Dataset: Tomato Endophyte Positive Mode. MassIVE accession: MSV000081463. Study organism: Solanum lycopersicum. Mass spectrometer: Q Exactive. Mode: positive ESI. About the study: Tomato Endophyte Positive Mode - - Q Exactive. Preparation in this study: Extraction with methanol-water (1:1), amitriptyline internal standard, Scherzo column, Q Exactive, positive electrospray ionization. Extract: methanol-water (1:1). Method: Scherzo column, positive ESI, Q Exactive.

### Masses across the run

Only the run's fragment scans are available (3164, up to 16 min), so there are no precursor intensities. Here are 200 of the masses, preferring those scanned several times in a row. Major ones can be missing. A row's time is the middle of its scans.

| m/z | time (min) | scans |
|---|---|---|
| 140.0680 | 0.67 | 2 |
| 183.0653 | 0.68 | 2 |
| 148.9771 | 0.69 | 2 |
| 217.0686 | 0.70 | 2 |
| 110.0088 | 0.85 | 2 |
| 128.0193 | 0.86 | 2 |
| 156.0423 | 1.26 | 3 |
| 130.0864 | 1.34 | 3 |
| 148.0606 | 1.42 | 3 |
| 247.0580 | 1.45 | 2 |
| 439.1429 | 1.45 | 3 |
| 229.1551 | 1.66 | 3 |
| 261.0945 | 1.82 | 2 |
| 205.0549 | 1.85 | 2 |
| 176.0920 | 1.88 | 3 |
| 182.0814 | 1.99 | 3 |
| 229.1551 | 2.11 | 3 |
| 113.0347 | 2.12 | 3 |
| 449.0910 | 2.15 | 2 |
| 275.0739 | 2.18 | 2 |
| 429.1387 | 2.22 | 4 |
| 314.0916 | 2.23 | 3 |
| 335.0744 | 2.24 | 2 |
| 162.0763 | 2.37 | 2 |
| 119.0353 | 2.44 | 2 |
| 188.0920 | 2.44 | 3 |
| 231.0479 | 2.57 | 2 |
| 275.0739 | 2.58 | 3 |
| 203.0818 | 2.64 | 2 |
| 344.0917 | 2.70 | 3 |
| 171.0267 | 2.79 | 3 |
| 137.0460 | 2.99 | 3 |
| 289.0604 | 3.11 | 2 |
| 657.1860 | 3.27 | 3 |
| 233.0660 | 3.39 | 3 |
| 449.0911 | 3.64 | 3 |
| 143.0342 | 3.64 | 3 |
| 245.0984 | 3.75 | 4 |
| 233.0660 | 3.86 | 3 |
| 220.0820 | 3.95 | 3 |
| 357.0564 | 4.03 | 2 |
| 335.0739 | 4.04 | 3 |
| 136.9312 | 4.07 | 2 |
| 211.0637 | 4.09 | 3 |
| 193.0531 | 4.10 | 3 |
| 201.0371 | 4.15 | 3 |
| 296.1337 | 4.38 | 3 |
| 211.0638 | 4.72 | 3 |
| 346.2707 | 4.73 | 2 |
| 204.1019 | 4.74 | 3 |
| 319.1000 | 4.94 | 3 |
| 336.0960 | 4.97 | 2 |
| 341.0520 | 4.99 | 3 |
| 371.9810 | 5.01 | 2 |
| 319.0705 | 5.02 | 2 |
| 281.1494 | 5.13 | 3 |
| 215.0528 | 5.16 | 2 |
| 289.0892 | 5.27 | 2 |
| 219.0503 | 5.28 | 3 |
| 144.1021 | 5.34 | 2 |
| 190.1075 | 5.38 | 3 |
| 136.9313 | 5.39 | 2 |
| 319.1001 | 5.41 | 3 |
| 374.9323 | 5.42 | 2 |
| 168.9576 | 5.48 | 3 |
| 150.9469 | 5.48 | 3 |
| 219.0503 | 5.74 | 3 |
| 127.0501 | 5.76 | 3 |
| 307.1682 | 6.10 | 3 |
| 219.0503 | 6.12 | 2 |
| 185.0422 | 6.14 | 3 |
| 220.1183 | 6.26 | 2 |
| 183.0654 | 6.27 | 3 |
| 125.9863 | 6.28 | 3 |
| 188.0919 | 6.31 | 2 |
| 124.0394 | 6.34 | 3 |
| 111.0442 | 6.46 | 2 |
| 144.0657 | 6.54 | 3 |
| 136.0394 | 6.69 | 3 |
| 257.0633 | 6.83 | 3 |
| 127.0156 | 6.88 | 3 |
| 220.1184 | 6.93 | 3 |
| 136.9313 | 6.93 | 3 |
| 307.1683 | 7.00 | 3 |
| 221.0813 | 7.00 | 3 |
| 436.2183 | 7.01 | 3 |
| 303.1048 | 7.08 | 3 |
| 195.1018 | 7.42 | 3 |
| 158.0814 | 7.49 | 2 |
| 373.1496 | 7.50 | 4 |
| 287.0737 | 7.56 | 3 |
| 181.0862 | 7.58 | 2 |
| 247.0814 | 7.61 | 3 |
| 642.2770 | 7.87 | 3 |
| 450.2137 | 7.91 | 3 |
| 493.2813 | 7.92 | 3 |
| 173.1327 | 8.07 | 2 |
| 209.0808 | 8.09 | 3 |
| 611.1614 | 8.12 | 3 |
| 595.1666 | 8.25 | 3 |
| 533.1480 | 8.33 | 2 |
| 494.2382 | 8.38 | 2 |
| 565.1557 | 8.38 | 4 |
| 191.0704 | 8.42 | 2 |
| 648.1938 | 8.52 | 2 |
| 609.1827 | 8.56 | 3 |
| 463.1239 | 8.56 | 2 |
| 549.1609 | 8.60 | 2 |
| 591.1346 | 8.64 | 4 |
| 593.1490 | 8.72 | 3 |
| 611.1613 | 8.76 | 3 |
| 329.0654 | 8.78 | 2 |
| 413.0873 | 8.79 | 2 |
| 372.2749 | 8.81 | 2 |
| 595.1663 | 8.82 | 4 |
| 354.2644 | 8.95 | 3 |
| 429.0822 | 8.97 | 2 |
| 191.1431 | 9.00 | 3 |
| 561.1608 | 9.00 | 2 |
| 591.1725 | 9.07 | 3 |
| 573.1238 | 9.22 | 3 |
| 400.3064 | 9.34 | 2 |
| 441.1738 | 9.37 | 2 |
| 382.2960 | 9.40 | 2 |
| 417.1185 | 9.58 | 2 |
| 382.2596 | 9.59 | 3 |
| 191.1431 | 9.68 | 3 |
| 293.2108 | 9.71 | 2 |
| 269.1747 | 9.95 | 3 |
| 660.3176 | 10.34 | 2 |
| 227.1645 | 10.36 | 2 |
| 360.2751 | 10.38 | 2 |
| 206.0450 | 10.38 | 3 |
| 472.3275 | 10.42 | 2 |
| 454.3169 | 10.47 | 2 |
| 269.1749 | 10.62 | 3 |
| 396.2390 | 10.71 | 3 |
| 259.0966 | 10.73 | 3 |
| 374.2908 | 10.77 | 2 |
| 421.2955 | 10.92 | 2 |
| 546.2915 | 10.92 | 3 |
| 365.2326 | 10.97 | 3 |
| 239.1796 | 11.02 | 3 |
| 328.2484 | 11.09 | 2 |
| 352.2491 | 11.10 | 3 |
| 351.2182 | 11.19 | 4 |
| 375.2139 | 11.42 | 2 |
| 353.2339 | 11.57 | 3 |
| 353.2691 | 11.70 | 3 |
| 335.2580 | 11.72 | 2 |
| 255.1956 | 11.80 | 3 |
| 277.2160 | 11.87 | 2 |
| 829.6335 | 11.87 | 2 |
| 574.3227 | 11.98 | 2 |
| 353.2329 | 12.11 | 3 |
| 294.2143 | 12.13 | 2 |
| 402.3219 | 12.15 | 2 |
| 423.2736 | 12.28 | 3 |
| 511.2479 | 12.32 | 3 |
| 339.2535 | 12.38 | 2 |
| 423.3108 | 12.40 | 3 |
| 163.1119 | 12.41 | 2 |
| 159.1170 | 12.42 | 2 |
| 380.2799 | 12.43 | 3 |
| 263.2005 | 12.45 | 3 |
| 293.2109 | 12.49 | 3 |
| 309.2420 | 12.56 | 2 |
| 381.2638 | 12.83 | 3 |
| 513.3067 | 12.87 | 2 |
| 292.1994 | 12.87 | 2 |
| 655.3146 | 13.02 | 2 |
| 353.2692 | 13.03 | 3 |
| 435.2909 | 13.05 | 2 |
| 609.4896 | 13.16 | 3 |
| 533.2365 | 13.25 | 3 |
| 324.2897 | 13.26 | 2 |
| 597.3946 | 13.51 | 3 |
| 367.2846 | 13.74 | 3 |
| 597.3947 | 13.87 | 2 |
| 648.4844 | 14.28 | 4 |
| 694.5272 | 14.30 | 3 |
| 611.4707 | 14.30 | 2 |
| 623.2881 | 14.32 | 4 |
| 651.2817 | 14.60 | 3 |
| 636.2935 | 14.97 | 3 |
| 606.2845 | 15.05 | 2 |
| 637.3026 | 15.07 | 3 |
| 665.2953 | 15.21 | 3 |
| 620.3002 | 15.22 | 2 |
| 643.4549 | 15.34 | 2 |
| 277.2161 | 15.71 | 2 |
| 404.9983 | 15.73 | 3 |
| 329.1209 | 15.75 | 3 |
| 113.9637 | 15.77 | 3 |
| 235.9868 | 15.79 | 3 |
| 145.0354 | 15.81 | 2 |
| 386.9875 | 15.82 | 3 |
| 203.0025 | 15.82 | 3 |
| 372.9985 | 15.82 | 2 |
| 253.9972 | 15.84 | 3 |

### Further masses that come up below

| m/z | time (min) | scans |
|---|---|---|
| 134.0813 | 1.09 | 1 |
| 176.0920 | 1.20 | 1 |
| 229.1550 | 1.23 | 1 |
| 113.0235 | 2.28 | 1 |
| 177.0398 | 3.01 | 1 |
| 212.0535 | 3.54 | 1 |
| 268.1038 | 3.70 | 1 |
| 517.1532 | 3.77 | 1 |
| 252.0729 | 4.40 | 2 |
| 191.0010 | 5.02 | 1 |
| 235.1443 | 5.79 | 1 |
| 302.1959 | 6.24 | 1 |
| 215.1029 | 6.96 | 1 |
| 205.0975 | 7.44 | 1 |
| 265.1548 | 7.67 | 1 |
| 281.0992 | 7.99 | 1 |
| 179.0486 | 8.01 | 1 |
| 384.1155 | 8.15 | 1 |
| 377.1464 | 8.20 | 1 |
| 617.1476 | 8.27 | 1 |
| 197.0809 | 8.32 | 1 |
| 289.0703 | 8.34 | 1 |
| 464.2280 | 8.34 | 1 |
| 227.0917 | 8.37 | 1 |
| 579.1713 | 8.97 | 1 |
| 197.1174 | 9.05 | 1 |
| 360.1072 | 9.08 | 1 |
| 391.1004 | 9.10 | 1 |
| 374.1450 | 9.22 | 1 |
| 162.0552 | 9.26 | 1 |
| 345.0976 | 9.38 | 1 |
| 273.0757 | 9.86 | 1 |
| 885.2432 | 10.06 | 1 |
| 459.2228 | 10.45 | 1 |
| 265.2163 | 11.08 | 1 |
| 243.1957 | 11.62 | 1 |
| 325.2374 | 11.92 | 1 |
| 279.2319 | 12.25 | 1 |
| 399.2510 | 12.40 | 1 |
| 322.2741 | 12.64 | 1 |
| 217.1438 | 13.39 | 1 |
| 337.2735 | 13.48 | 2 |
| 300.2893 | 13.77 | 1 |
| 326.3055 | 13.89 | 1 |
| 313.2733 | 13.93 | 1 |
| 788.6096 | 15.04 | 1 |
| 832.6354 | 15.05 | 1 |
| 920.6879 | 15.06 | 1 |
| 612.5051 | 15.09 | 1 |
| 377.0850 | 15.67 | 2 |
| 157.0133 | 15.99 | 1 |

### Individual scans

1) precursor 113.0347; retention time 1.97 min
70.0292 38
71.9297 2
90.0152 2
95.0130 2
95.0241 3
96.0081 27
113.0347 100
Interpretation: Uracil, C4H4N2O2, [M+H]+, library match (level 2). SMILES O=c1cc[nH]c(=O)[nH]1.
Peak formulas, by exact mass: 70.0292 C3H4NO+ (HNCO lost); 95.0241 C4H3N2O+ (H2O lost); 96.0081 C4H2NO2+ (NH3 lost); 113.0347 C4H5N2O2+ precursor

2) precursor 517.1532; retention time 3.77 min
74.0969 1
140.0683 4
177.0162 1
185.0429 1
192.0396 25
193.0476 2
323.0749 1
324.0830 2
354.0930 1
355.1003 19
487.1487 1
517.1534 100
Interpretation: Tentatively COc1cc(OC2OC(CO)C(O)C(O)C2O)cc(OC)c1OC1OC(CO)C(O)C(O)C1O or a related isomer (C20H30O14, [M+Na]+). Likely class: Organooxygen compounds.
Peak formulas, by exact mass: 177.0162 C7H6NaO4+; 185.0429 C6H10NaO5+; 192.0396 C8H9NaO4+•; 193.0476 C8H10NaO4+; 323.0749 C13H16NaO8+ (C7H14O6 lost); 355.1003 C14H20NaO9+ (C6H10O5 lost); 517.1534 C20H30NaO14+ precursor

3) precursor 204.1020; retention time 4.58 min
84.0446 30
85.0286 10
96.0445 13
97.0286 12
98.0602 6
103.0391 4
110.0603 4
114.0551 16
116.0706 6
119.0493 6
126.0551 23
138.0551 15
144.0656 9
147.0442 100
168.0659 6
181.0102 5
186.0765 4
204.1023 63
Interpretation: [M+H]+ of C12H13NO2; best candidate, uncertain: N-cyclopropyl-3-(4-hydroxyphenyl)prop-2-enamide, O=C(C=Cc1ccc(O)cc1)NC1CC1.
Chance of each structure: N-cyclopropyl-3-(4-hydroxyphenyl)prop-2-enamide, O=C(C=Cc1ccc(O)cc1)NC1CC1 as [M+H]+: 53%; 3-(4-hydroxyphenyl)-N-[(2R)-2-hydroxypropyl]prop-2-enamide, CC(O)CNC(=O)C=Cc1ccc(O)cc1 as [M+H-H2O]+: 8%; something else: 39%
Peak formulas, by exact mass: 84.0446 C4H6NO+ (C8H8O lost); 85.0286 C4H5O2+ (C8H9N lost); 96.0445 C5H6NO+ (C7H8O lost); 97.0286 C5H5O2+ (C7H9N lost); 98.0602 C5H8NO+ (C7H6O lost); 114.0551 C5H8NO2+ (C7H6 lost); 116.0706 C5H10NO2+ (C7H4 lost); 119.0493 C8H7O+ (C4H7NO lost); 126.0551 C6H8NO2+ (C6H6 lost); 138.0551 C7H8NO2+ (C5H6 lost); 147.0442 C9H7O2+ (C3H7N lost); 204.1023 C12H14NO2+ precursor

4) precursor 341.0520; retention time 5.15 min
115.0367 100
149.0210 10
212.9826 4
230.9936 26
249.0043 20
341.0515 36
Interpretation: [M+Na]+ of C9H18O10S; probably O=S(=O)(O)CC1OC(OCC(O)CO)C(O)C(O)C1O or a near isomer. Likely class: Glycerolipids.
Peak formulas, by exact mass: 115.0367 C3H8NaO3+; 249.0043 C6H10NaO7S+ (C3H8O3 lost); 341.0515 C9H18NaO10S+ precursor

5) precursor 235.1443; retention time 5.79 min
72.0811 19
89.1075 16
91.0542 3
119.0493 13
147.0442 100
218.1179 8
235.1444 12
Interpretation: [M+H]+ of C13H18N2O2; probably Coumaroyl putrescin, NCCCCNC(=O)C=Cc1ccc(O)cc1 or a near isomer. Likely class: Cinnamic acids and derivatives.
Chance of each structure for C13H18N2O2 [M+H]+: Coumaroyl putrescin, NCCCCNC(=O)C=Cc1ccc(O)cc1: 45%; something else: 55%
Peak formulas, by exact mass: 72.0811 C4H10N+ (C9H9NO2 lost); 89.1075 C4H13N2+ (C9H6O2 lost); 119.0493 C8H7O+ (C5H12N2O lost); 147.0442 C9H7O2+ (C4H12N2 lost); 218.1179 C13H16NO2+ (NH3 lost); 235.1444 C13H19N2O2+ precursor

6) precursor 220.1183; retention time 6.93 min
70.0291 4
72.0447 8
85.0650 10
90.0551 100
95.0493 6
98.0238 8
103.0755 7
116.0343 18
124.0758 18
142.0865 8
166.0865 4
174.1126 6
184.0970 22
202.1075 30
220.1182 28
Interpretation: C9H17NO5, seen as [M+H]+. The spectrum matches pantothenic acid, CC(C)(CO)C(O)C(=O)NCCC(=O)O (MSI level 2).
Peak formulas, by exact mass: 70.0291 C3H4NO+ (C6H14O4 lost); 72.0447 C3H6NO+ (C6H12O4 lost); 85.0650 C5H9O+ (C4H9NO4 lost); 90.0551 C3H8NO2+ (C6H10O3 lost); 95.0493 C6H7O+; 98.0238 C4H4NO2+; 103.0755 C5H11O2+ (C4H7NO3 lost); 116.0343 C4H6NO3+ (C5H12O2 lost); 124.0758 C7H10NO+; 142.0865 C7H12NO2+ (C2H6O3 lost); 166.0865 C9H12NO2+ (3 H2O lost); 174.1126 C8H16NO3+ (CH2O2 lost); 184.0970 C9H14NO3+ (2 H2O lost); 202.1075 C9H16NO4+ (H2O lost); 220.1182 C9H18NO5+ precursor

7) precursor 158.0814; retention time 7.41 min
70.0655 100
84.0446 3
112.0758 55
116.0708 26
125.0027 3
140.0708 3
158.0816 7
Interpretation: [M+H]+ of C7H11NO3, probably N-acetylproline, CC(=O)N1CCCC1C(=O)O. Likely class: Carboxylic acids and derivatives.
Chance of each structure for C7H11NO3 [M+H]+: N-acetylproline, CC(=O)N1CCCC1C(=O)O: 82%; something else: 18%
Peak formulas, by exact mass: 70.0655 C4H8N+ pyrrolinium (proline/pyrrolidine immonium); 112.0758 C6H10NO+ (CH2O2 lost); 116.0708 C5H10NO2+ (C2H2O lost); 158.0816 C7H12NO3+ precursor

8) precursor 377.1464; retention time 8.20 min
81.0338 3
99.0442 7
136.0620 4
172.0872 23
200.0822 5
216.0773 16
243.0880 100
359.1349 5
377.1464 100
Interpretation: [M+H]+ of Riboflavin (C17H20N4O6); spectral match. c12cc(C)c(C)cc1n(CC(O)C(O)C(O)CO)c1nc(=O)[nH]c(=O)c-1n2.
Peak formulas, by exact mass: 81.0338 C5H5O+; 99.0442 C5H7O2+; 172.0872 C10H10N3+; 200.0822 C11H10N3O+ (C6H11NO5 lost); 216.0773 C11H10N3O2+ (C6H11NO4 lost); 243.0880 C12H11N4O2+ (C5H10O4 lost); 359.1349 C17H19N4O5+ (H2O lost); 377.1464 C17H21N4O6+ precursor

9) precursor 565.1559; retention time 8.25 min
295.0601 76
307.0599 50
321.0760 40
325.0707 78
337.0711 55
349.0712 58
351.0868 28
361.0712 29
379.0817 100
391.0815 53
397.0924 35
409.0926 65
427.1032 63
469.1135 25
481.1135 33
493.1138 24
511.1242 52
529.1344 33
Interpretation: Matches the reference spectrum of Isoschaftoside. Formula C26H28O14, ion [M+H]+, structure O=c1cc(-c2ccc(O)cc2)oc2c(C3OC(CO)C(O)C(O)C3O)c(O)c(C3OCC(O)C(O)C3O)c(O)c12. (Phenylpropanoids and polyketides / Flavonoids).
Peak formulas, by exact mass: 295.0601 C17H11O5+; 307.0599 C18H11O5+; 321.0760 C19H13O5+; 325.0707 C18H13O6+; 337.0711 C19H13O6+; 351.0868 C20H15O6+; 397.0924 C21H17O8+ (C5H12O6 lost); 427.1032 C22H19O9+ (C4H10O5 lost); 469.1135 C24H21O10+; 481.1135 C25H21O10+; 493.1138 C26H21O10+; 511.1242 C26H23O11+ (3 H2O lost); 529.1344 C26H25O12+ (2 H2O lost)

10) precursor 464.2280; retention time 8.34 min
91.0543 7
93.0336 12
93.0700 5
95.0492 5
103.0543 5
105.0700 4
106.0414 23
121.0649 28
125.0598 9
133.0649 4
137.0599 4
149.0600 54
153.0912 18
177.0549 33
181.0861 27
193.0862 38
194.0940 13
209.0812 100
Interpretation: Tentatively COc1ccc(C(OC(C)=O)C(C)Oc2c(OC)cc(C=CCO)cc2OC)cc1OC or a related isomer (C24H30O8, [M+NH4]+). Likely class: Benzene and substituted derivatives.
Chance of each structure for C24H30O8 [M+NH4]+: COc1ccc(C(OC(C)=O)C(C)Oc2c(OC)cc(C=CCO)cc2OC)cc1OC: 14%; something else: 86%
Peak formulas, by exact mass: 91.0543 C7H7+; 93.0336 C6H5O+; 93.0700 C7H9+; 95.0492 C6H7O+; 103.0543 C8H7+; 105.0700 C8H9+; 106.0414 C7H6O+•; 121.0649 C8H9O+; 125.0598 C7H9O2+; 149.0600 C9H9O2+; 153.0912 C9H13O2+; 177.0549 C10H9O3+; 181.0861 C10H13O3+; 193.0862 C11H13O3+; 194.0940 C11H14O3+•; 209.0812 C11H13O4+

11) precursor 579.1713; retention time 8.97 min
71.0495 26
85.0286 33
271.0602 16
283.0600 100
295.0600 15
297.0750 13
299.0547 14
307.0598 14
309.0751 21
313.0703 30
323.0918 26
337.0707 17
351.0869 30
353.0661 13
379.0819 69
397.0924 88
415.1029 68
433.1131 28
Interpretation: Tentatively isovitexin 2''-O-rhamnoside, CC1OC(OC2C(c3c(O)cc4oc(-c5ccc(O)cc5)cc(=O)c4c3O)OC(CO)C(O)C2O)C(O)C(O)C1O or a related isomer (C27H30O14, [M+H]+).
Peak formulas, by exact mass: 71.0495 C4H7O+; 85.0286 C4H5O2+; 271.0602 C15H11O5+; 283.0600 C16H11O5+; 295.0600 C17H11O5+; 297.0750 C17H13O5+; 299.0547 C16H11O6+; 307.0598 C18H11O5+; 309.0751 C18H13O5+; 313.0703 C17H13O6+; 323.0918 C19H15O5+; 337.0707 C19H13O6+; 351.0869 C20H15O6+; 353.0661 C19H13O7+; 397.0924 C21H17O8+ (C6H14O6 lost); 415.1029 C21H19O9+ (C6H12O5 lost); 433.1131 C21H21O10+ (C6H10O4 lost)

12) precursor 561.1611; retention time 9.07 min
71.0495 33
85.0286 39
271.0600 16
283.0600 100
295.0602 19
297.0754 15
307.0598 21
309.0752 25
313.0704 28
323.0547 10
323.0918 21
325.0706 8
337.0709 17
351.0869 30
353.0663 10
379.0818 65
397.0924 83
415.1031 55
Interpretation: Elutes with scan 11, and together they fit one molecule, C27H30O14, as [M+H]+ there and [M+H-H2O]+ here. From this scan alone: [M+H]+ of C27H28O13; probably cassiaoccidentalin A, CC1OC(c2c(O)cc3oc(-c4ccc(O)cc4)cc(=O)c3c2O)C(OC2OC(C)C(O)C(O)C2O)C(=O)C1O or a near isomer.
Chance of each structure for C27H28O13 [M+H]+: cassiaoccidentalin A, CC1OC(c2c(O)cc3oc(-c4ccc(O)cc4)cc(=O)c3c2O)C(OC2OC(C)C(O)C(O)C2O)C(=O)C1O: 16%; CC1OC(c2c(O)cc(O)c3c(=O)cc(-c4ccc(O)cc4)oc23)C(OC2OC(C)C(O)C(O)C2O)C(=O)C1O: 4%; something else: 80%
Peak formulas, by exact mass: 71.0495 C4H7O+; 85.0286 C4H5O2+; 271.0600 C15H11O5+; 283.0600 C16H11O5+; 295.0602 C17H11O5+; 297.0754 C17H13O5+; 307.0598 C18H11O5+; 309.0752 C18H13O5+; 313.0704 C17H13O6+; 323.0547 C18H11O6+; 323.0918 C19H15O5+; 325.0706 C18H13O6+; 337.0709 C19H13O6+; 351.0869 C20H15O6+; 353.0663 C19H13O7+; 379.0818 C21H15O7+ (C6H14O6 lost); 397.0924 C21H17O8+ (C6H12O5 lost); 415.1031 C21H19O9+ (C6H10O4 lost)

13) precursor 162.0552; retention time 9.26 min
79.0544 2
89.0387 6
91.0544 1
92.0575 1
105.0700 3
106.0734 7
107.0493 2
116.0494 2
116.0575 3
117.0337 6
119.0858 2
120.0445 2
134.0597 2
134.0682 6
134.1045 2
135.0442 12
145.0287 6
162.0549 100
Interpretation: Tentatively 3-(3,4-dihydroxyphenyl)prop-2-enamide, NC(=O)C=Cc1ccc(O)c(O)c1 or a related isomer (C9H9NO3, [M+H-H2O]+).
Chance of each structure for C9H9NO3 [M+H-H2O]+: 3-(3,4-dihydroxyphenyl)prop-2-enamide, NC(=O)C=Cc1ccc(O)c(O)c1: 36%; something else: 64%
Peak formulas, by exact mass: 79.0544 C6H7+ (C3HNO2 lost); 89.0387 C7H5+ (C2H3NO2 lost); 91.0544 C7H7+ (C2HNO2 lost); 107.0493 C7H7O+ (C2HNO lost); 116.0494 C8H6N+ (CH2O2 lost); 117.0337 C8H5O+ (CH3NO lost); 120.0445 C7H6NO+ (C2H2O lost); 134.0597 C8H8NO+ (CO lost); 135.0442 C8H7O2+ (HCN lost); 145.0287 C9H5O2+ (NH3 lost); 162.0549 C9H8NO2+ precursor

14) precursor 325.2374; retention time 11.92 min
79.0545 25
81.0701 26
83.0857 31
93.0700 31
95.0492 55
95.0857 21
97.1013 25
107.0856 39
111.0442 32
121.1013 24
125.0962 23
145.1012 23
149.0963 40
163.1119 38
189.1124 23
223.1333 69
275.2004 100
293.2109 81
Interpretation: A weak lead: FA 18:3;O2 methyl ester, C19H32O4, [M+H]+.
Peak formulas, by exact mass: 79.0545 C6H7+; 81.0701 C6H9+; 83.0857 C6H11+; 93.0700 C7H9+; 95.0492 C6H7O+; 95.0857 C7H11+; 97.1013 C7H13+; 107.0856 C8H11+; 111.0442 C6H7O2+; 121.1013 C9H13+; 125.0962 C8H13O+; 145.1012 C11H13+; 149.0963 C10H13O+ (C9H20O3 lost); 163.1119 C11H15O+ (C8H18O3 lost); 189.1124 C9H17O4+ (C10H16 lost); 223.1333 C13H19O3+ (C6H14O lost); 275.2004 C18H27O2+; 293.2109 C18H29O3+ (CH4O lost)

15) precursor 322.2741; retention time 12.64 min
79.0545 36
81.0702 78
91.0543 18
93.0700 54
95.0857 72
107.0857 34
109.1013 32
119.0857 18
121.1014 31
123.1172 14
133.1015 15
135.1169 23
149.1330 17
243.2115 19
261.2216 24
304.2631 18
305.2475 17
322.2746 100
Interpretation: A weak lead: NAE 18:3, C20H35NO2, [M+H]+.
Peak formulas, by exact mass: 79.0545 C6H7+; 81.0702 C6H9+; 91.0543 C7H7+; 93.0700 C7H9+; 95.0857 C7H11+; 107.0857 C8H11+; 109.1013 C8H13+; 119.0857 C9H11+; 121.1014 C9H13+; 123.1172 C9H15+ (C11H21NO2 lost); 133.1015 C10H13+ (C10H23NO2 lost); 135.1169 C10H15+ (C10H21NO2 lost); 149.1330 C11H17+ (C9H19NO2 lost); 243.2115 C18H27+; 261.2216 C18H29O+ (C2H7NO lost); 304.2631 C20H34NO+ (H2O lost); 305.2475 C20H33O2+ (NH3 lost); 322.2746 C20H36NO2+ precursor

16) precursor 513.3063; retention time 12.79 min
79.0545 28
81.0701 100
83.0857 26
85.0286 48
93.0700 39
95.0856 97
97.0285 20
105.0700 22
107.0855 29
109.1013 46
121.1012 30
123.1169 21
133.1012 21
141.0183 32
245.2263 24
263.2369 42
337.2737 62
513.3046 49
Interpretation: Tentatively CCCCCCCCC=CCCCCCCCC(=O)OCC(O)COC(=O)CC(O)(CC(=O)O)C(=O)O or a related isomer (C27H46O10, [M+H-H2O]+). Likely class: Fatty Acyls.
Peak formulas, by exact mass: 79.0545 C6H7+; 81.0701 C6H9+; 83.0857 C6H11+; 85.0286 C4H5O2+; 93.0700 C7H9+; 95.0856 C7H11+; 97.0285 C5H5O2+; 105.0700 C8H9+; 107.0855 C8H11+; 109.1013 C8H13+; 121.1012 C9H13+; 123.1169 C9H15+; 133.1012 C10H13+; 141.0183 C6H5O4+; 245.2263 C18H29+; 263.2369 C18H31O+; 337.2737 C21H37O3+ (C6H8O6 lost); 513.3046 C27H45O9+ precursor

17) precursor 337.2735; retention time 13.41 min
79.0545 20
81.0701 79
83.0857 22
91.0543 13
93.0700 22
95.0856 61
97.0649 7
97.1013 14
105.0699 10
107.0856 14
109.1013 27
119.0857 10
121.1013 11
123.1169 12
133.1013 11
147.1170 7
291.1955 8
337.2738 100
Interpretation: A weak lead: MG 18:2, C21H38O4, [M+H-H2O]+.
Peak formulas, by exact mass: 79.0545 C6H7+; 81.0701 C6H9+; 83.0857 C6H11+; 91.0543 C7H7+; 93.0700 C7H9+; 95.0856 C7H11+; 97.0649 C6H9O+; 97.1013 C7H13+; 105.0699 C8H9+; 107.0856 C8H11+; 109.1013 C8H13+; 119.0857 C9H11+; 121.1013 C9H13+; 123.1169 C9H15+; 133.1013 C10H13+; 147.1170 C11H15+ (C10H22O3 lost); 337.2738 C21H37O3+ precursor

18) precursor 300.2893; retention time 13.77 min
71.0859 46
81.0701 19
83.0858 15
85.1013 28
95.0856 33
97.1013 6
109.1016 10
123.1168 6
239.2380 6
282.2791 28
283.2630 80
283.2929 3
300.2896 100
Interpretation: [M+H]+ of C18H37NO2; probably Palmitoylethanolamide, CCCCCCCCCCCCCCCC(=O)NCCO or a near isomer. Likely class: Organonitrogen compounds.
Peak formulas, by exact mass: 71.0859 C5H11+; 81.0701 C6H9+; 83.0858 C6H11+; 85.1013 C6H13+; 95.0856 C7H11+; 97.1013 C7H13+; 109.1016 C8H13+; 123.1168 C9H15+; 239.2380 C16H31O+ (C2H7NO lost); 282.2791 C18H36NO+ (H2O lost); 283.2630 C18H35O2+ (NH3 lost); 300.2896 C18H38NO2+ precursor

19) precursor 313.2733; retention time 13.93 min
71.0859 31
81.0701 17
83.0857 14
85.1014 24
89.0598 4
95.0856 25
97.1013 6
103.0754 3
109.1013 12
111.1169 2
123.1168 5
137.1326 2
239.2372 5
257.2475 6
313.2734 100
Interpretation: Likely the lipid MG 16:0 (C19H38O4, [M+H-H2O]+).
Peak formulas, by exact mass: 71.0859 C5H11+; 81.0701 C6H9+; 83.0857 C6H11+; 85.1014 C6H13+; 95.0856 C7H11+; 97.1013 C7H13+; 103.0754 C5H11O2+; 109.1013 C8H13+; 111.1169 C8H15+; 123.1168 C9H15+ (C10H22O3 lost); 137.1326 C10H17+ (C9H20O3 lost); 239.2372 C16H31O+ (C3H6O2 lost); 257.2475 C16H33O2+ (C3H4O lost); 313.2734 C19H37O3+ precursor

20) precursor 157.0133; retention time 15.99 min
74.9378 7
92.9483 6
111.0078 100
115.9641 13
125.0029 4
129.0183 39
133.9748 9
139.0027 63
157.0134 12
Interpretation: Tentatively Aconitic acid, O=C(O)C=C(CC(=O)O)C(=O)O or a related isomer (C6H6O6, [M+H-H2O]+).
Peak formulas, by exact mass: 111.0078 C5H3O3+ (CH2O2 lost); 129.0183 C5H5O4+ (CO lost); 157.0134 C6H5O5+ precursor

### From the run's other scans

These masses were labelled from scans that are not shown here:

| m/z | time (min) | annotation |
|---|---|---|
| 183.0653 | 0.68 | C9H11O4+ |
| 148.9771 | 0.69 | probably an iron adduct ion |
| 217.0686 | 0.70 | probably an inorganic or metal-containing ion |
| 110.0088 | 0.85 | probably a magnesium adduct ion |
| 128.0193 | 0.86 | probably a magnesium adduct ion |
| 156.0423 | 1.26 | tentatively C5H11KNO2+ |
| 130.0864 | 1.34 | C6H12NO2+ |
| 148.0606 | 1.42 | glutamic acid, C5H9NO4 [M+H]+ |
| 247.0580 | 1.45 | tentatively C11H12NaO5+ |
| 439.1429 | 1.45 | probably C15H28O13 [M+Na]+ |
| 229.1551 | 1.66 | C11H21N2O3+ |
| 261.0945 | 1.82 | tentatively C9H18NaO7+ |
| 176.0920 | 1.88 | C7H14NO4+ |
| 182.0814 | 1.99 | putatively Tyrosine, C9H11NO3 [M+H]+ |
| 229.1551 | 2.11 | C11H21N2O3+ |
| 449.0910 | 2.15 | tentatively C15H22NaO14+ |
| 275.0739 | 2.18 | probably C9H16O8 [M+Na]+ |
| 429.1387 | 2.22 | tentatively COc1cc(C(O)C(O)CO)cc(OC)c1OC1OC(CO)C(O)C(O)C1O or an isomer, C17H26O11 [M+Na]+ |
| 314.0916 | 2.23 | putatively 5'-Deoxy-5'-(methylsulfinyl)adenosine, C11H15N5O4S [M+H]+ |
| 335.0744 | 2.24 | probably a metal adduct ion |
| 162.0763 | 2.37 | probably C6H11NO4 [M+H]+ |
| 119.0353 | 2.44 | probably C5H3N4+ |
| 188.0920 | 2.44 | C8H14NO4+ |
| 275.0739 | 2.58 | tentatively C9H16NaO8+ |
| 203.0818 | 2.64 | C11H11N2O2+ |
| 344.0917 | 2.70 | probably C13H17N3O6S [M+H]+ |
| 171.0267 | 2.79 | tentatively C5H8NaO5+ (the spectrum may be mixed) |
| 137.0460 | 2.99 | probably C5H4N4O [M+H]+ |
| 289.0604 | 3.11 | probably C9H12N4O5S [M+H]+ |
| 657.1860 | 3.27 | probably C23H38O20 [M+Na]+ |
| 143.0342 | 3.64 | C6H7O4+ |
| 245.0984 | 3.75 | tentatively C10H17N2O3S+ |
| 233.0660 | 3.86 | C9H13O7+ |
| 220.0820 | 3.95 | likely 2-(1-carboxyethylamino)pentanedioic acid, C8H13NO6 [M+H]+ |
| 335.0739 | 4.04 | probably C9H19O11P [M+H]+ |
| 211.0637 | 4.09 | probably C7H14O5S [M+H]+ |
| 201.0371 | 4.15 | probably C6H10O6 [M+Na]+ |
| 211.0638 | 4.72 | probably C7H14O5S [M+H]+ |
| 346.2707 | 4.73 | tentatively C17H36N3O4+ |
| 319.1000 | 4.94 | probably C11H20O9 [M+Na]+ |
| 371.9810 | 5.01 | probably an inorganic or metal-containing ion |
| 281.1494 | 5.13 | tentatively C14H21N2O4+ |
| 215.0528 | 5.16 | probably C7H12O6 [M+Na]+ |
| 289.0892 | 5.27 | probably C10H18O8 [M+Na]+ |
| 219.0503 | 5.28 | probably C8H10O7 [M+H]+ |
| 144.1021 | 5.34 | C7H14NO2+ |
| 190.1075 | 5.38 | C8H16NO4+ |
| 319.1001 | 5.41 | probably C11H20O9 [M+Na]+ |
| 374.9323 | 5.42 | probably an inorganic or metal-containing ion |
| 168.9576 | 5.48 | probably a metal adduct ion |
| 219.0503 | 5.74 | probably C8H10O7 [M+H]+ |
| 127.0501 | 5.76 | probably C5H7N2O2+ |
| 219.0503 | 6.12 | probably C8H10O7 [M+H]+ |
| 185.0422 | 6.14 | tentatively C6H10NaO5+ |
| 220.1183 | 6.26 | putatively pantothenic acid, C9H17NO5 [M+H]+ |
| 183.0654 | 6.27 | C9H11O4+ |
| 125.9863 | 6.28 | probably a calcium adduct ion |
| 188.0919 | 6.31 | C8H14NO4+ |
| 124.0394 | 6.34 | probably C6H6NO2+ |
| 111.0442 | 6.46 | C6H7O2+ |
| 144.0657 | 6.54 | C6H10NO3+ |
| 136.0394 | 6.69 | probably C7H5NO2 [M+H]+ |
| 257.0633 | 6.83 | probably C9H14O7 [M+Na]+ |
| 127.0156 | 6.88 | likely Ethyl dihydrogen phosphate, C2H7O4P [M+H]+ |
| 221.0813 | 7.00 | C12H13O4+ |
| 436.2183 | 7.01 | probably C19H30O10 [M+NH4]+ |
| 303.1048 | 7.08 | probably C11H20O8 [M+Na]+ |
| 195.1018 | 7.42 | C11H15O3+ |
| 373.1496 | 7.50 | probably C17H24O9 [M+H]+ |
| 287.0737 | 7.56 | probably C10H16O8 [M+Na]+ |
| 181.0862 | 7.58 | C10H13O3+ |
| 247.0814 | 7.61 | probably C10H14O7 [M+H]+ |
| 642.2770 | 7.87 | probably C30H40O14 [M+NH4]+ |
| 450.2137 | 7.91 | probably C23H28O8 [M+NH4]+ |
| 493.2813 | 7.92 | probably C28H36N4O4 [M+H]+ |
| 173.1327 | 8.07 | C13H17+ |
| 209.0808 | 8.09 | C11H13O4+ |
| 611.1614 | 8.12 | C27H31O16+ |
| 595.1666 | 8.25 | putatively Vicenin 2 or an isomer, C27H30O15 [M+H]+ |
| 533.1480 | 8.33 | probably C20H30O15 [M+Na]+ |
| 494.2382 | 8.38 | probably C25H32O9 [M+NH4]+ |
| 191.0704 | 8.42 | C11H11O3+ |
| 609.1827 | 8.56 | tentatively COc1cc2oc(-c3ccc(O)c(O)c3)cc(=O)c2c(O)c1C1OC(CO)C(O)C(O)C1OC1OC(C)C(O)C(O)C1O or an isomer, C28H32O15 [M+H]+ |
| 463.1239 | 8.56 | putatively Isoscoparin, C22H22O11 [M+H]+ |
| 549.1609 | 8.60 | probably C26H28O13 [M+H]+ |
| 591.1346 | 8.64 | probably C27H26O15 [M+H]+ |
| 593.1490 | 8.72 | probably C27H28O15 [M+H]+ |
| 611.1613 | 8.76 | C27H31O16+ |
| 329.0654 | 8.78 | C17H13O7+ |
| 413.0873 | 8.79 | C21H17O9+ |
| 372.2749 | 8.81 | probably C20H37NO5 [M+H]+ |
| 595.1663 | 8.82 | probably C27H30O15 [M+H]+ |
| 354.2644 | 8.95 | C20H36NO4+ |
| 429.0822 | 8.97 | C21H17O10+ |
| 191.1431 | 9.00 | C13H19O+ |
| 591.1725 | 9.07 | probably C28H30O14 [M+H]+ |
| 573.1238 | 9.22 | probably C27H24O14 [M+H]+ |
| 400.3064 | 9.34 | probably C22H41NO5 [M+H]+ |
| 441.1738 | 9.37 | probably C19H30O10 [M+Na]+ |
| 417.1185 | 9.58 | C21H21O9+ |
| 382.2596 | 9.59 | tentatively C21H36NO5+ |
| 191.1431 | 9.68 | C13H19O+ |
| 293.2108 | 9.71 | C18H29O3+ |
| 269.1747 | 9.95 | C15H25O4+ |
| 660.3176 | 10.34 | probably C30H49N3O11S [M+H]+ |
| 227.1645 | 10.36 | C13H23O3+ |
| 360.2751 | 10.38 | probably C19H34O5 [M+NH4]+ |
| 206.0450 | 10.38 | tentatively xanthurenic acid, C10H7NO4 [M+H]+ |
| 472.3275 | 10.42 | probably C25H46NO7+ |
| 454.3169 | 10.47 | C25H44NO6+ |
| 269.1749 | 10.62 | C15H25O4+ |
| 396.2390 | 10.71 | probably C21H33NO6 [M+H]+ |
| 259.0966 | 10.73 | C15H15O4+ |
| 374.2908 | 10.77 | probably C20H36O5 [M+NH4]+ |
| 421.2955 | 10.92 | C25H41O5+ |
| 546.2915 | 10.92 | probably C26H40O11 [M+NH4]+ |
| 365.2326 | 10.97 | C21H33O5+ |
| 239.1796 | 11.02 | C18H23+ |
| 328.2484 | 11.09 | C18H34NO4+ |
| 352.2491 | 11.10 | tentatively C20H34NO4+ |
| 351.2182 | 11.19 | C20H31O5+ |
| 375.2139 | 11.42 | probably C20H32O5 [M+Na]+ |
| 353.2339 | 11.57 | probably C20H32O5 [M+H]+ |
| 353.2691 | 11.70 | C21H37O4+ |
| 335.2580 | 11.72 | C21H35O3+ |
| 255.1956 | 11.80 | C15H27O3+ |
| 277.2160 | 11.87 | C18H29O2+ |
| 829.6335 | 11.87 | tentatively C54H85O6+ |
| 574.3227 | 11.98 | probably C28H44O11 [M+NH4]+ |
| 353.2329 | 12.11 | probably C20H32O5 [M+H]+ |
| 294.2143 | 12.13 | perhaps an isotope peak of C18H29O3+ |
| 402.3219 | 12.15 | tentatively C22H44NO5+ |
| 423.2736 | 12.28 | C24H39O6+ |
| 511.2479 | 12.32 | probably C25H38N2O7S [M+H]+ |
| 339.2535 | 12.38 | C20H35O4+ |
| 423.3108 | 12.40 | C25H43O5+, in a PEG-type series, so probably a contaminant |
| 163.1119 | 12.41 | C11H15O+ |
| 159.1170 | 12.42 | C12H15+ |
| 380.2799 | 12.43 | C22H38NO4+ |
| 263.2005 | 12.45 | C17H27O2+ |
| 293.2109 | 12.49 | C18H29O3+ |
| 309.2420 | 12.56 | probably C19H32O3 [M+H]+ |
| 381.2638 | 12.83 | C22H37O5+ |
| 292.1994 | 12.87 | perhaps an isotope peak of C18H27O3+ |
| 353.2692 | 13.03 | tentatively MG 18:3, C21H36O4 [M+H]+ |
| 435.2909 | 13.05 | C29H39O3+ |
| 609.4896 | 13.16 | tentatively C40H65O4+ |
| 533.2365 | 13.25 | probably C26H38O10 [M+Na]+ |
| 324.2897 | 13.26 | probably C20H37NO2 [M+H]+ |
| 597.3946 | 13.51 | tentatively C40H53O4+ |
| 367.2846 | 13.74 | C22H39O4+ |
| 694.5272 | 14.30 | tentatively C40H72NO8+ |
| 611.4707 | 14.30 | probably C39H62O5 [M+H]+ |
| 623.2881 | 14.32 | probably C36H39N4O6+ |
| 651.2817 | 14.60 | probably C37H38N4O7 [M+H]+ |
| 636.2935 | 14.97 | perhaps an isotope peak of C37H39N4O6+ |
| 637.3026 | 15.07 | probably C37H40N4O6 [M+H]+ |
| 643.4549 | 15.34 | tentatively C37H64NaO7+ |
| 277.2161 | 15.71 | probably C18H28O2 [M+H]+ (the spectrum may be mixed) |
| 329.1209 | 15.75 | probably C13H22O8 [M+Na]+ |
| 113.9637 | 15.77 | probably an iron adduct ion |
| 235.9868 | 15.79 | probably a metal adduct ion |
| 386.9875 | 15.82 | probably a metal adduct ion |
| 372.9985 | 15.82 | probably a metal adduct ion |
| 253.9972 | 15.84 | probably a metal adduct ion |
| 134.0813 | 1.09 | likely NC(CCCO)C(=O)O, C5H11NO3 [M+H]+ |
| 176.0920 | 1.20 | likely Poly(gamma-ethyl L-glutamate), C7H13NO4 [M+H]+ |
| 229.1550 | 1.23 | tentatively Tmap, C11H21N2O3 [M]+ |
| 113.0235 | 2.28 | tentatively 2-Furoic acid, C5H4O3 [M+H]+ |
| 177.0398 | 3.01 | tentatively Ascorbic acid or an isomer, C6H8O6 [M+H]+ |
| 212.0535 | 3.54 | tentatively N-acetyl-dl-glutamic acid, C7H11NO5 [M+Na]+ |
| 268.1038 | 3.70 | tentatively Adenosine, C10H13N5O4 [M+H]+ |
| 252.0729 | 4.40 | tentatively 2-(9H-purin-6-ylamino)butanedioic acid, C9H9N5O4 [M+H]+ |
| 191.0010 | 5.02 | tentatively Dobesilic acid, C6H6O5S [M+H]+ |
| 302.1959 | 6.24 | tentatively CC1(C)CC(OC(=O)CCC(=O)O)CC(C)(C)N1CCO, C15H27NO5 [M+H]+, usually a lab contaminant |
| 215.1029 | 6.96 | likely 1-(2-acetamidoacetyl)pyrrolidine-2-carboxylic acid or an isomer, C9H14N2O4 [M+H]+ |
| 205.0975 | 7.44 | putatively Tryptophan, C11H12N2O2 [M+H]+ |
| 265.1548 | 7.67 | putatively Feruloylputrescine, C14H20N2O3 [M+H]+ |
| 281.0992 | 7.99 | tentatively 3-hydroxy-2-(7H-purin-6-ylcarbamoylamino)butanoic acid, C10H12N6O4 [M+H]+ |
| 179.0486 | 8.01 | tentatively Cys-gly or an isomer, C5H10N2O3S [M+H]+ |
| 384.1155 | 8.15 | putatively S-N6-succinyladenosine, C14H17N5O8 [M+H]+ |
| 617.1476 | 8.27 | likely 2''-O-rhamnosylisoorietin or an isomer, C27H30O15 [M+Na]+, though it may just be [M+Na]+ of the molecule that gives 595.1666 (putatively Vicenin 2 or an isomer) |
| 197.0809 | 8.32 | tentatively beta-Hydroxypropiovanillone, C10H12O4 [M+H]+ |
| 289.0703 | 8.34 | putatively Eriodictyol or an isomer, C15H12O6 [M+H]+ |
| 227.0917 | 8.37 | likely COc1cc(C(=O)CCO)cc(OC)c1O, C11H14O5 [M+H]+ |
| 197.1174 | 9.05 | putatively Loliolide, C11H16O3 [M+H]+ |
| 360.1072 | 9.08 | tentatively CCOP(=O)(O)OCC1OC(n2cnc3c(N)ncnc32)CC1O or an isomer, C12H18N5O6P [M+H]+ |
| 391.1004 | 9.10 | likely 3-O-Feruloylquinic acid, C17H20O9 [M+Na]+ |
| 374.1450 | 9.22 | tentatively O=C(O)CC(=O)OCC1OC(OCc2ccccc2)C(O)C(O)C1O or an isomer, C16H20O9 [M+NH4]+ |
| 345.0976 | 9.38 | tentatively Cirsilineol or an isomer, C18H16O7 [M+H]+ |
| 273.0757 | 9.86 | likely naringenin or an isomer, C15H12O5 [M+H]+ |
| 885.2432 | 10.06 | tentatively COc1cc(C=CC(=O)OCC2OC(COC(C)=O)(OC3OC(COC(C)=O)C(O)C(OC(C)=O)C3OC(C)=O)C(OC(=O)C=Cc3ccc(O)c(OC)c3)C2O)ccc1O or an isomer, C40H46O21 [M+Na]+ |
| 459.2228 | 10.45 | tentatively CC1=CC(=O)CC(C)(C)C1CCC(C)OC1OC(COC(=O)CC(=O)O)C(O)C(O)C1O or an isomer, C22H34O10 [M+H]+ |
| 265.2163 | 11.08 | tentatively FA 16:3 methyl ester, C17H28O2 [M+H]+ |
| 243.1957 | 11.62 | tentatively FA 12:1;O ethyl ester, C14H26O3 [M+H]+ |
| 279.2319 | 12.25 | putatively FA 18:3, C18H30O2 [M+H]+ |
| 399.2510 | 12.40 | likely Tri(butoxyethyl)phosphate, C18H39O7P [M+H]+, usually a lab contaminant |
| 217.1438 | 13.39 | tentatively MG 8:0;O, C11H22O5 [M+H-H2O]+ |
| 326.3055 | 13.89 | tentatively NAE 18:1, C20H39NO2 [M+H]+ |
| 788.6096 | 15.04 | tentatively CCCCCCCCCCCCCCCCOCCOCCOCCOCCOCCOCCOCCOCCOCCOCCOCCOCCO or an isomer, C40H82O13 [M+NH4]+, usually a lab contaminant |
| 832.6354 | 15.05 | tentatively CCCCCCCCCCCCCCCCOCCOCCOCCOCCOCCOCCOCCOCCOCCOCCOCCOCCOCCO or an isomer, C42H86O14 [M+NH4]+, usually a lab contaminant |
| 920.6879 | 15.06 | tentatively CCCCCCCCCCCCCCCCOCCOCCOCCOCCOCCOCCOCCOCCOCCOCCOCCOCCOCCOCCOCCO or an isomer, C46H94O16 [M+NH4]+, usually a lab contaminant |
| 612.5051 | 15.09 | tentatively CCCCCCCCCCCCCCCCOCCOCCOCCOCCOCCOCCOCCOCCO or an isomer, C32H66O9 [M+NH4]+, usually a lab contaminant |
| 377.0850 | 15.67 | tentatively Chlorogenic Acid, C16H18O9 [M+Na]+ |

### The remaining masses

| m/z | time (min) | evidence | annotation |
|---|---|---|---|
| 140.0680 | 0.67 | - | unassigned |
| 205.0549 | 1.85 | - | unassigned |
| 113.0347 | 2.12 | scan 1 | putatively Uracil, C4H4N2O2 [M+H]+ |
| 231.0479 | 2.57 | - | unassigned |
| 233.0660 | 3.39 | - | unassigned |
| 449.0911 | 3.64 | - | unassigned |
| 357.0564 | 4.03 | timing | probably [M+Na]+ of the molecule that gives 335.0739 (C9H19O11P) |
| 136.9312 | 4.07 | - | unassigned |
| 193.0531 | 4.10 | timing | probably [M+H-H2O]+ of the molecule that gives 211.0637 (C7H14O5S) |
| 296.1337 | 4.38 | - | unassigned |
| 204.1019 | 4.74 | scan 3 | tentatively N-cyclopropyl-3-(4-hydroxyphenyl)prop-2-enamide, C12H13NO2 [M+H]+ |
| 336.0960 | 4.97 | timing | probably [M+NH4]+ of the molecule that gives 341.0520 (likely O=S(=O)(O)CC1OC(OCC(O)CO)C(O)C(O)C1O or an isomer) |
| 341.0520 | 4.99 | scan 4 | likely O=S(=O)(O)CC1OC(OCC(O)CO)C(O)C(O)C1O or an isomer, C9H18O10S [M+Na]+ |
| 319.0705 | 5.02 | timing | probably [M+H]+ of the molecule that gives 341.0520 (likely O=S(=O)(O)CC1OC(OCC(O)CO)C(O)C(O)C1O or an isomer) |
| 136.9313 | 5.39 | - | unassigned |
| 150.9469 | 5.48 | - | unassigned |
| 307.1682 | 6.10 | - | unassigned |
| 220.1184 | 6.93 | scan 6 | putatively pantothenic acid, C9H17NO5 [M+H]+ |
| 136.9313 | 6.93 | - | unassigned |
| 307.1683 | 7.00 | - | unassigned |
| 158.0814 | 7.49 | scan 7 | likely N-acetylproline, C7H11NO3 [M+H]+ |
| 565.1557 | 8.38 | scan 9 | putatively Isoschaftoside, C26H28O14 [M+H]+ |
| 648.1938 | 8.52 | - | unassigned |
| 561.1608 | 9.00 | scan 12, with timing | likely cassiaoccidentalin A or an isomer, C27H28O13 [M+H]+, though it may just be [M+H-H2O]+ of the molecule that gives 579.1713 (tentatively isovitexin 2''-O-rhamnoside or an isomer) |
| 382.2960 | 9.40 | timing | probably [M+H-H2O]+ of the molecule that gives 400.3064 (C22H41NO5) |
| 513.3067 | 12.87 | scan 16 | tentatively CCCCCCCCC=CCCCCCCCC(=O)OCC(O)COC(=O)CC(O)(CC(=O)O)C(=O)O or an isomer, C27H46O10 [M+H-H2O]+ |
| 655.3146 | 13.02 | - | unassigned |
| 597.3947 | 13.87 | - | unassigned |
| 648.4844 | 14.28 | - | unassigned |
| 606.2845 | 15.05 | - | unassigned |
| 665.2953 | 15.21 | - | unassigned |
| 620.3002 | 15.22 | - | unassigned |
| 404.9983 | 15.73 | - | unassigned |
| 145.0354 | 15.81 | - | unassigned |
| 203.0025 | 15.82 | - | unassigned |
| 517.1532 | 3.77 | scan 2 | tentatively COc1cc(OC2OC(CO)C(O)C(O)C2O)cc(OC)c1OC1OC(CO)C(O)C(O)C1O or an isomer, C20H30O14 [M+Na]+ |
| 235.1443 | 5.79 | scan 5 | likely Coumaroyl putrescin or an isomer, C13H18N2O2 [M+H]+ |
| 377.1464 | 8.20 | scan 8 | putatively Riboflavin, C17H20N4O6 [M+H]+ |
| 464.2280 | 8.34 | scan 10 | tentatively COc1ccc(C(OC(C)=O)C(C)Oc2c(OC)cc(C=CCO)cc2OC)cc1OC or an isomer, C24H30O8 [M+NH4]+ |
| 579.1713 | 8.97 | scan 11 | tentatively isovitexin 2''-O-rhamnoside or an isomer, C27H30O14 [M+H]+ |
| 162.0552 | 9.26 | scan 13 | tentatively 3-(3,4-dihydroxyphenyl)prop-2-enamide or an isomer, C9H9NO3 [M+H-H2O]+ |
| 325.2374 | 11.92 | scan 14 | tentatively FA 18:3;O2 methyl ester, C19H32O4 [M+H]+ |
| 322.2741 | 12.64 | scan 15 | tentatively NAE 18:3, C20H35NO2 [M+H]+ |
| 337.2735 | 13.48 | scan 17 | tentatively MG 18:2, C21H38O4 [M+H-H2O]+ |
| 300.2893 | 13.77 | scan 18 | likely Palmitoylethanolamide or an isomer, C18H37NO2 [M+H]+ |
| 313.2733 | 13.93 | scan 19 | likely MG 16:0, C19H38O4 [M+H-H2O]+ |
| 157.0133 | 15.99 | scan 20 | tentatively Aconitic acid or an isomer, C6H6O6 [M+H-H2O]+ |

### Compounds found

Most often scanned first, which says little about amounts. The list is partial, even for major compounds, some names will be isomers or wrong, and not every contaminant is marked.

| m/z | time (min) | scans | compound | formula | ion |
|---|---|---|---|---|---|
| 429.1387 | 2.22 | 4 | tentatively COc1cc(C(O)C(O)CO)cc(OC)c1OC1OC(CO)C(O)C(O)C1O or an isomer | C17H26O11 | [M+Na]+ |
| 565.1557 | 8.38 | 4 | putatively Isoschaftoside | C26H28O14 | [M+H]+ |
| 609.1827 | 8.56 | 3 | tentatively COc1cc2oc(-c3ccc(O)c(O)c3)cc(=O)c2c(O)c1C1OC(CO)C(O)C(O)C1OC1OC(C)C(O)C(O)C1O or an isomer | C28H32O15 | [M+H]+ |
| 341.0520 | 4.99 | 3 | likely O=S(=O)(O)CC1OC(OCC(O)CO)C(O)C(O)C1O or an isomer | C9H18O10S | [M+Na]+ |
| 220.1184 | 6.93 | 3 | putatively pantothenic acid | C9H17NO5 | [M+H]+ |
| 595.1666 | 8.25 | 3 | putatively Vicenin 2 or an isomer | C27H30O15 | [M+H]+ |
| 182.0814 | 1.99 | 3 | putatively Tyrosine | C9H11NO3 | [M+H]+ |
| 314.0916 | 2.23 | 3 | putatively 5'-Deoxy-5'-(methylsulfinyl)adenosine | C11H15N5O4S | [M+H]+ |
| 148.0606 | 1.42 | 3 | glutamic acid | C5H9NO4 | [M+H]+ |
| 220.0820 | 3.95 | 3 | likely 2-(1-carboxyethylamino)pentanedioic acid | C8H13NO6 | [M+H]+ |
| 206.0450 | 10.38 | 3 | tentatively xanthurenic acid | C10H7NO4 | [M+H]+ |
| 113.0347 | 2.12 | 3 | putatively Uracil | C4H4N2O2 | [M+H]+ |
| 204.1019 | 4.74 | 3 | tentatively N-cyclopropyl-3-(4-hydroxyphenyl)prop-2-enamide | C12H13NO2 | [M+H]+ |
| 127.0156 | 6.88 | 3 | likely Ethyl dihydrogen phosphate | C2H7O4P | [M+H]+ |
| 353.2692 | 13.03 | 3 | tentatively MG 18:3 | C21H36O4 | [M+H]+ |
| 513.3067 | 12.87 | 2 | tentatively CCCCCCCCC=CCCCCCCCC(=O)OCC(O)COC(=O)CC(O)(CC(=O)O)C(=O)O or an isomer | C27H46O10 | [M+H-H2O]+ |
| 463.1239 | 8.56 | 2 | putatively Isoscoparin | C22H22O11 | [M+H]+ |
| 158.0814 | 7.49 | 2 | likely N-acetylproline | C7H11NO3 | [M+H]+ |
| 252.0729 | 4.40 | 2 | tentatively 2-(9H-purin-6-ylamino)butanedioic acid | C9H9N5O4 | [M+H]+ |
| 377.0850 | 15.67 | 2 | tentatively Chlorogenic Acid | C16H18O9 | [M+Na]+ |
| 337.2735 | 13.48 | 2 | tentatively MG 18:2 | C21H38O4 | [M+H-H2O]+ |
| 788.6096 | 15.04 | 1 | tentatively CCCCCCCCCCCCCCCCOCCOCCOCCOCCOCCOCCOCCOCCOCCOCCOCCOCCO or an isomer, usually a lab contaminant | C40H82O13 | [M+NH4]+ |
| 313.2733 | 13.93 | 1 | likely MG 16:0 | C19H38O4 | [M+H-H2O]+ |
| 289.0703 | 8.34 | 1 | putatively Eriodictyol or an isomer | C15H12O6 | [M+H]+ |
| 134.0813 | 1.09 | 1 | likely NC(CCCO)C(=O)O | C5H11NO3 | [M+H]+ |
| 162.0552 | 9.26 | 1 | tentatively 3-(3,4-dihydroxyphenyl)prop-2-enamide or an isomer | C9H9NO3 | [M+H-H2O]+ |
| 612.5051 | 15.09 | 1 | tentatively CCCCCCCCCCCCCCCCOCCOCCOCCOCCOCCOCCOCCOCCO or an isomer, usually a lab contaminant | C32H66O9 | [M+NH4]+ |
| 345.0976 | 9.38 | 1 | tentatively Cirsilineol or an isomer | C18H16O7 | [M+H]+ |
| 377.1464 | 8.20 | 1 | putatively Riboflavin | C17H20N4O6 | [M+H]+ |
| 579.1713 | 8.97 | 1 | tentatively isovitexin 2''-O-rhamnoside or an isomer | C27H30O14 | [M+H]+ |
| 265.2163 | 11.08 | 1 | tentatively FA 16:3 methyl ester | C17H28O2 | [M+H]+ |
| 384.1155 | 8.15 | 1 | putatively S-N6-succinyladenosine | C14H17N5O8 | [M+H]+ |
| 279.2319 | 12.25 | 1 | putatively FA 18:3 | C18H30O2 | [M+H]+ |
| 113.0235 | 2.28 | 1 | tentatively 2-Furoic acid | C5H4O3 | [M+H]+ |
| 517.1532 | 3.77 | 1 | tentatively COc1cc(OC2OC(CO)C(O)C(O)C2O)cc(OC)c1OC1OC(CO)C(O)C(O)C1O or an isomer | C20H30O14 | [M+Na]+ |
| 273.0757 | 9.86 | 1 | likely naringenin or an isomer | C15H12O5 | [M+H]+ |
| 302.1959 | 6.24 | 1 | tentatively CC1(C)CC(OC(=O)CCC(=O)O)CC(C)(C)N1CCO, usually a lab contaminant | C15H27NO5 | [M+H]+ |
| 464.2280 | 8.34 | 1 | tentatively COc1ccc(C(OC(C)=O)C(C)Oc2c(OC)cc(C=CCO)cc2OC)cc1OC or an isomer | C24H30O8 | [M+NH4]+ |
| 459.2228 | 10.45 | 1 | tentatively CC1=CC(=O)CC(C)(C)C1CCC(C)OC1OC(COC(=O)CC(=O)O)C(O)C(O)C1O or an isomer | C22H34O10 | [M+H]+ |
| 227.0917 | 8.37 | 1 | likely COc1cc(C(=O)CCO)cc(OC)c1O | C11H14O5 | [M+H]+ |
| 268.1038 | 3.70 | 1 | tentatively Adenosine | C10H13N5O4 | [M+H]+ |
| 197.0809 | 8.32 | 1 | tentatively beta-Hydroxypropiovanillone | C10H12O4 | [M+H]+ |
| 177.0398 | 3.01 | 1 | tentatively Ascorbic acid or an isomer | C6H8O6 | [M+H]+ |
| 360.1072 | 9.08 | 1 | tentatively CCOP(=O)(O)OCC1OC(n2cnc3c(N)ncnc32)CC1O or an isomer | C12H18N5O6P | [M+H]+ |
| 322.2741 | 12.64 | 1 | tentatively NAE 18:3 | C20H35NO2 | [M+H]+ |
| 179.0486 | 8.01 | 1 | tentatively Cys-gly or an isomer | C5H10N2O3S | [M+H]+ |
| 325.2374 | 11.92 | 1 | tentatively FA 18:3;O2 methyl ester | C19H32O4 | [M+H]+ |
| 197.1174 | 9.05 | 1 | putatively Loliolide | C11H16O3 | [M+H]+ |
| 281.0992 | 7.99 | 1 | tentatively 3-hydroxy-2-(7H-purin-6-ylcarbamoylamino)butanoic acid | C10H12N6O4 | [M+H]+ |
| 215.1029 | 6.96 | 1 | likely 1-(2-acetamidoacetyl)pyrrolidine-2-carboxylic acid or an isomer | C9H14N2O4 | [M+H]+ |
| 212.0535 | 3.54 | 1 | tentatively N-acetyl-dl-glutamic acid | C7H11NO5 | [M+Na]+ |
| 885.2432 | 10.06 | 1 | tentatively COc1cc(C=CC(=O)OCC2OC(COC(C)=O)(OC3OC(COC(C)=O)C(O)C(OC(C)=O)C3OC(C)=O)C(OC(=O)C=Cc3ccc(O)c(OC)c3)C2O)ccc1O or an isomer | C40H46O21 | [M+Na]+ |
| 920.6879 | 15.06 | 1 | tentatively CCCCCCCCCCCCCCCCOCCOCCOCCOCCOCCOCCOCCOCCOCCOCCOCCOCCOCCOCCOCCO or an isomer, usually a lab contaminant | C46H94O16 | [M+NH4]+ |
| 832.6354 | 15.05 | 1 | tentatively CCCCCCCCCCCCCCCCOCCOCCOCCOCCOCCOCCOCCOCCOCCOCCOCCOCCOCCO or an isomer, usually a lab contaminant | C42H86O14 | [M+NH4]+ |
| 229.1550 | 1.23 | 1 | tentatively Tmap | C11H21N2O3 | [M]+ |
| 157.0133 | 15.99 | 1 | tentatively Aconitic acid or an isomer | C6H6O6 | [M+H-H2O]+ |
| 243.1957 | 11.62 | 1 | tentatively FA 12:1;O ethyl ester | C14H26O3 | [M+H]+ |
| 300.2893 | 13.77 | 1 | likely Palmitoylethanolamide or an isomer | C18H37NO2 | [M+H]+ |
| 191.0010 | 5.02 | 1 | tentatively Dobesilic acid | C6H6O5S | [M+H]+ |
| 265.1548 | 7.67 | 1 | putatively Feruloylputrescine | C14H20N2O3 | [M+H]+ |
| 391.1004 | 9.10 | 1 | likely 3-O-Feruloylquinic acid | C17H20O9 | [M+Na]+ |
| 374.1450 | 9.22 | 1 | tentatively O=C(O)CC(=O)OCC1OC(OCc2ccccc2)C(O)C(O)C1O or an isomer | C16H20O9 | [M+NH4]+ |
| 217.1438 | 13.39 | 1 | tentatively MG 8:0;O | C11H22O5 | [M+H-H2O]+ |
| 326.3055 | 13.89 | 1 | tentatively NAE 18:1 | C20H39NO2 | [M+H]+ |
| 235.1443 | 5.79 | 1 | likely Coumaroyl putrescin or an isomer | C13H18N2O2 | [M+H]+ |
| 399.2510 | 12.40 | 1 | likely Tri(butoxyethyl)phosphate, usually a lab contaminant | C18H39O7P | [M+H]+ |
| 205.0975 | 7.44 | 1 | putatively Tryptophan | C11H12N2O2 | [M+H]+ |
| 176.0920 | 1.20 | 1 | likely Poly(gamma-ethyl L-glutamate) | C7H13NO4 | [M+H]+ |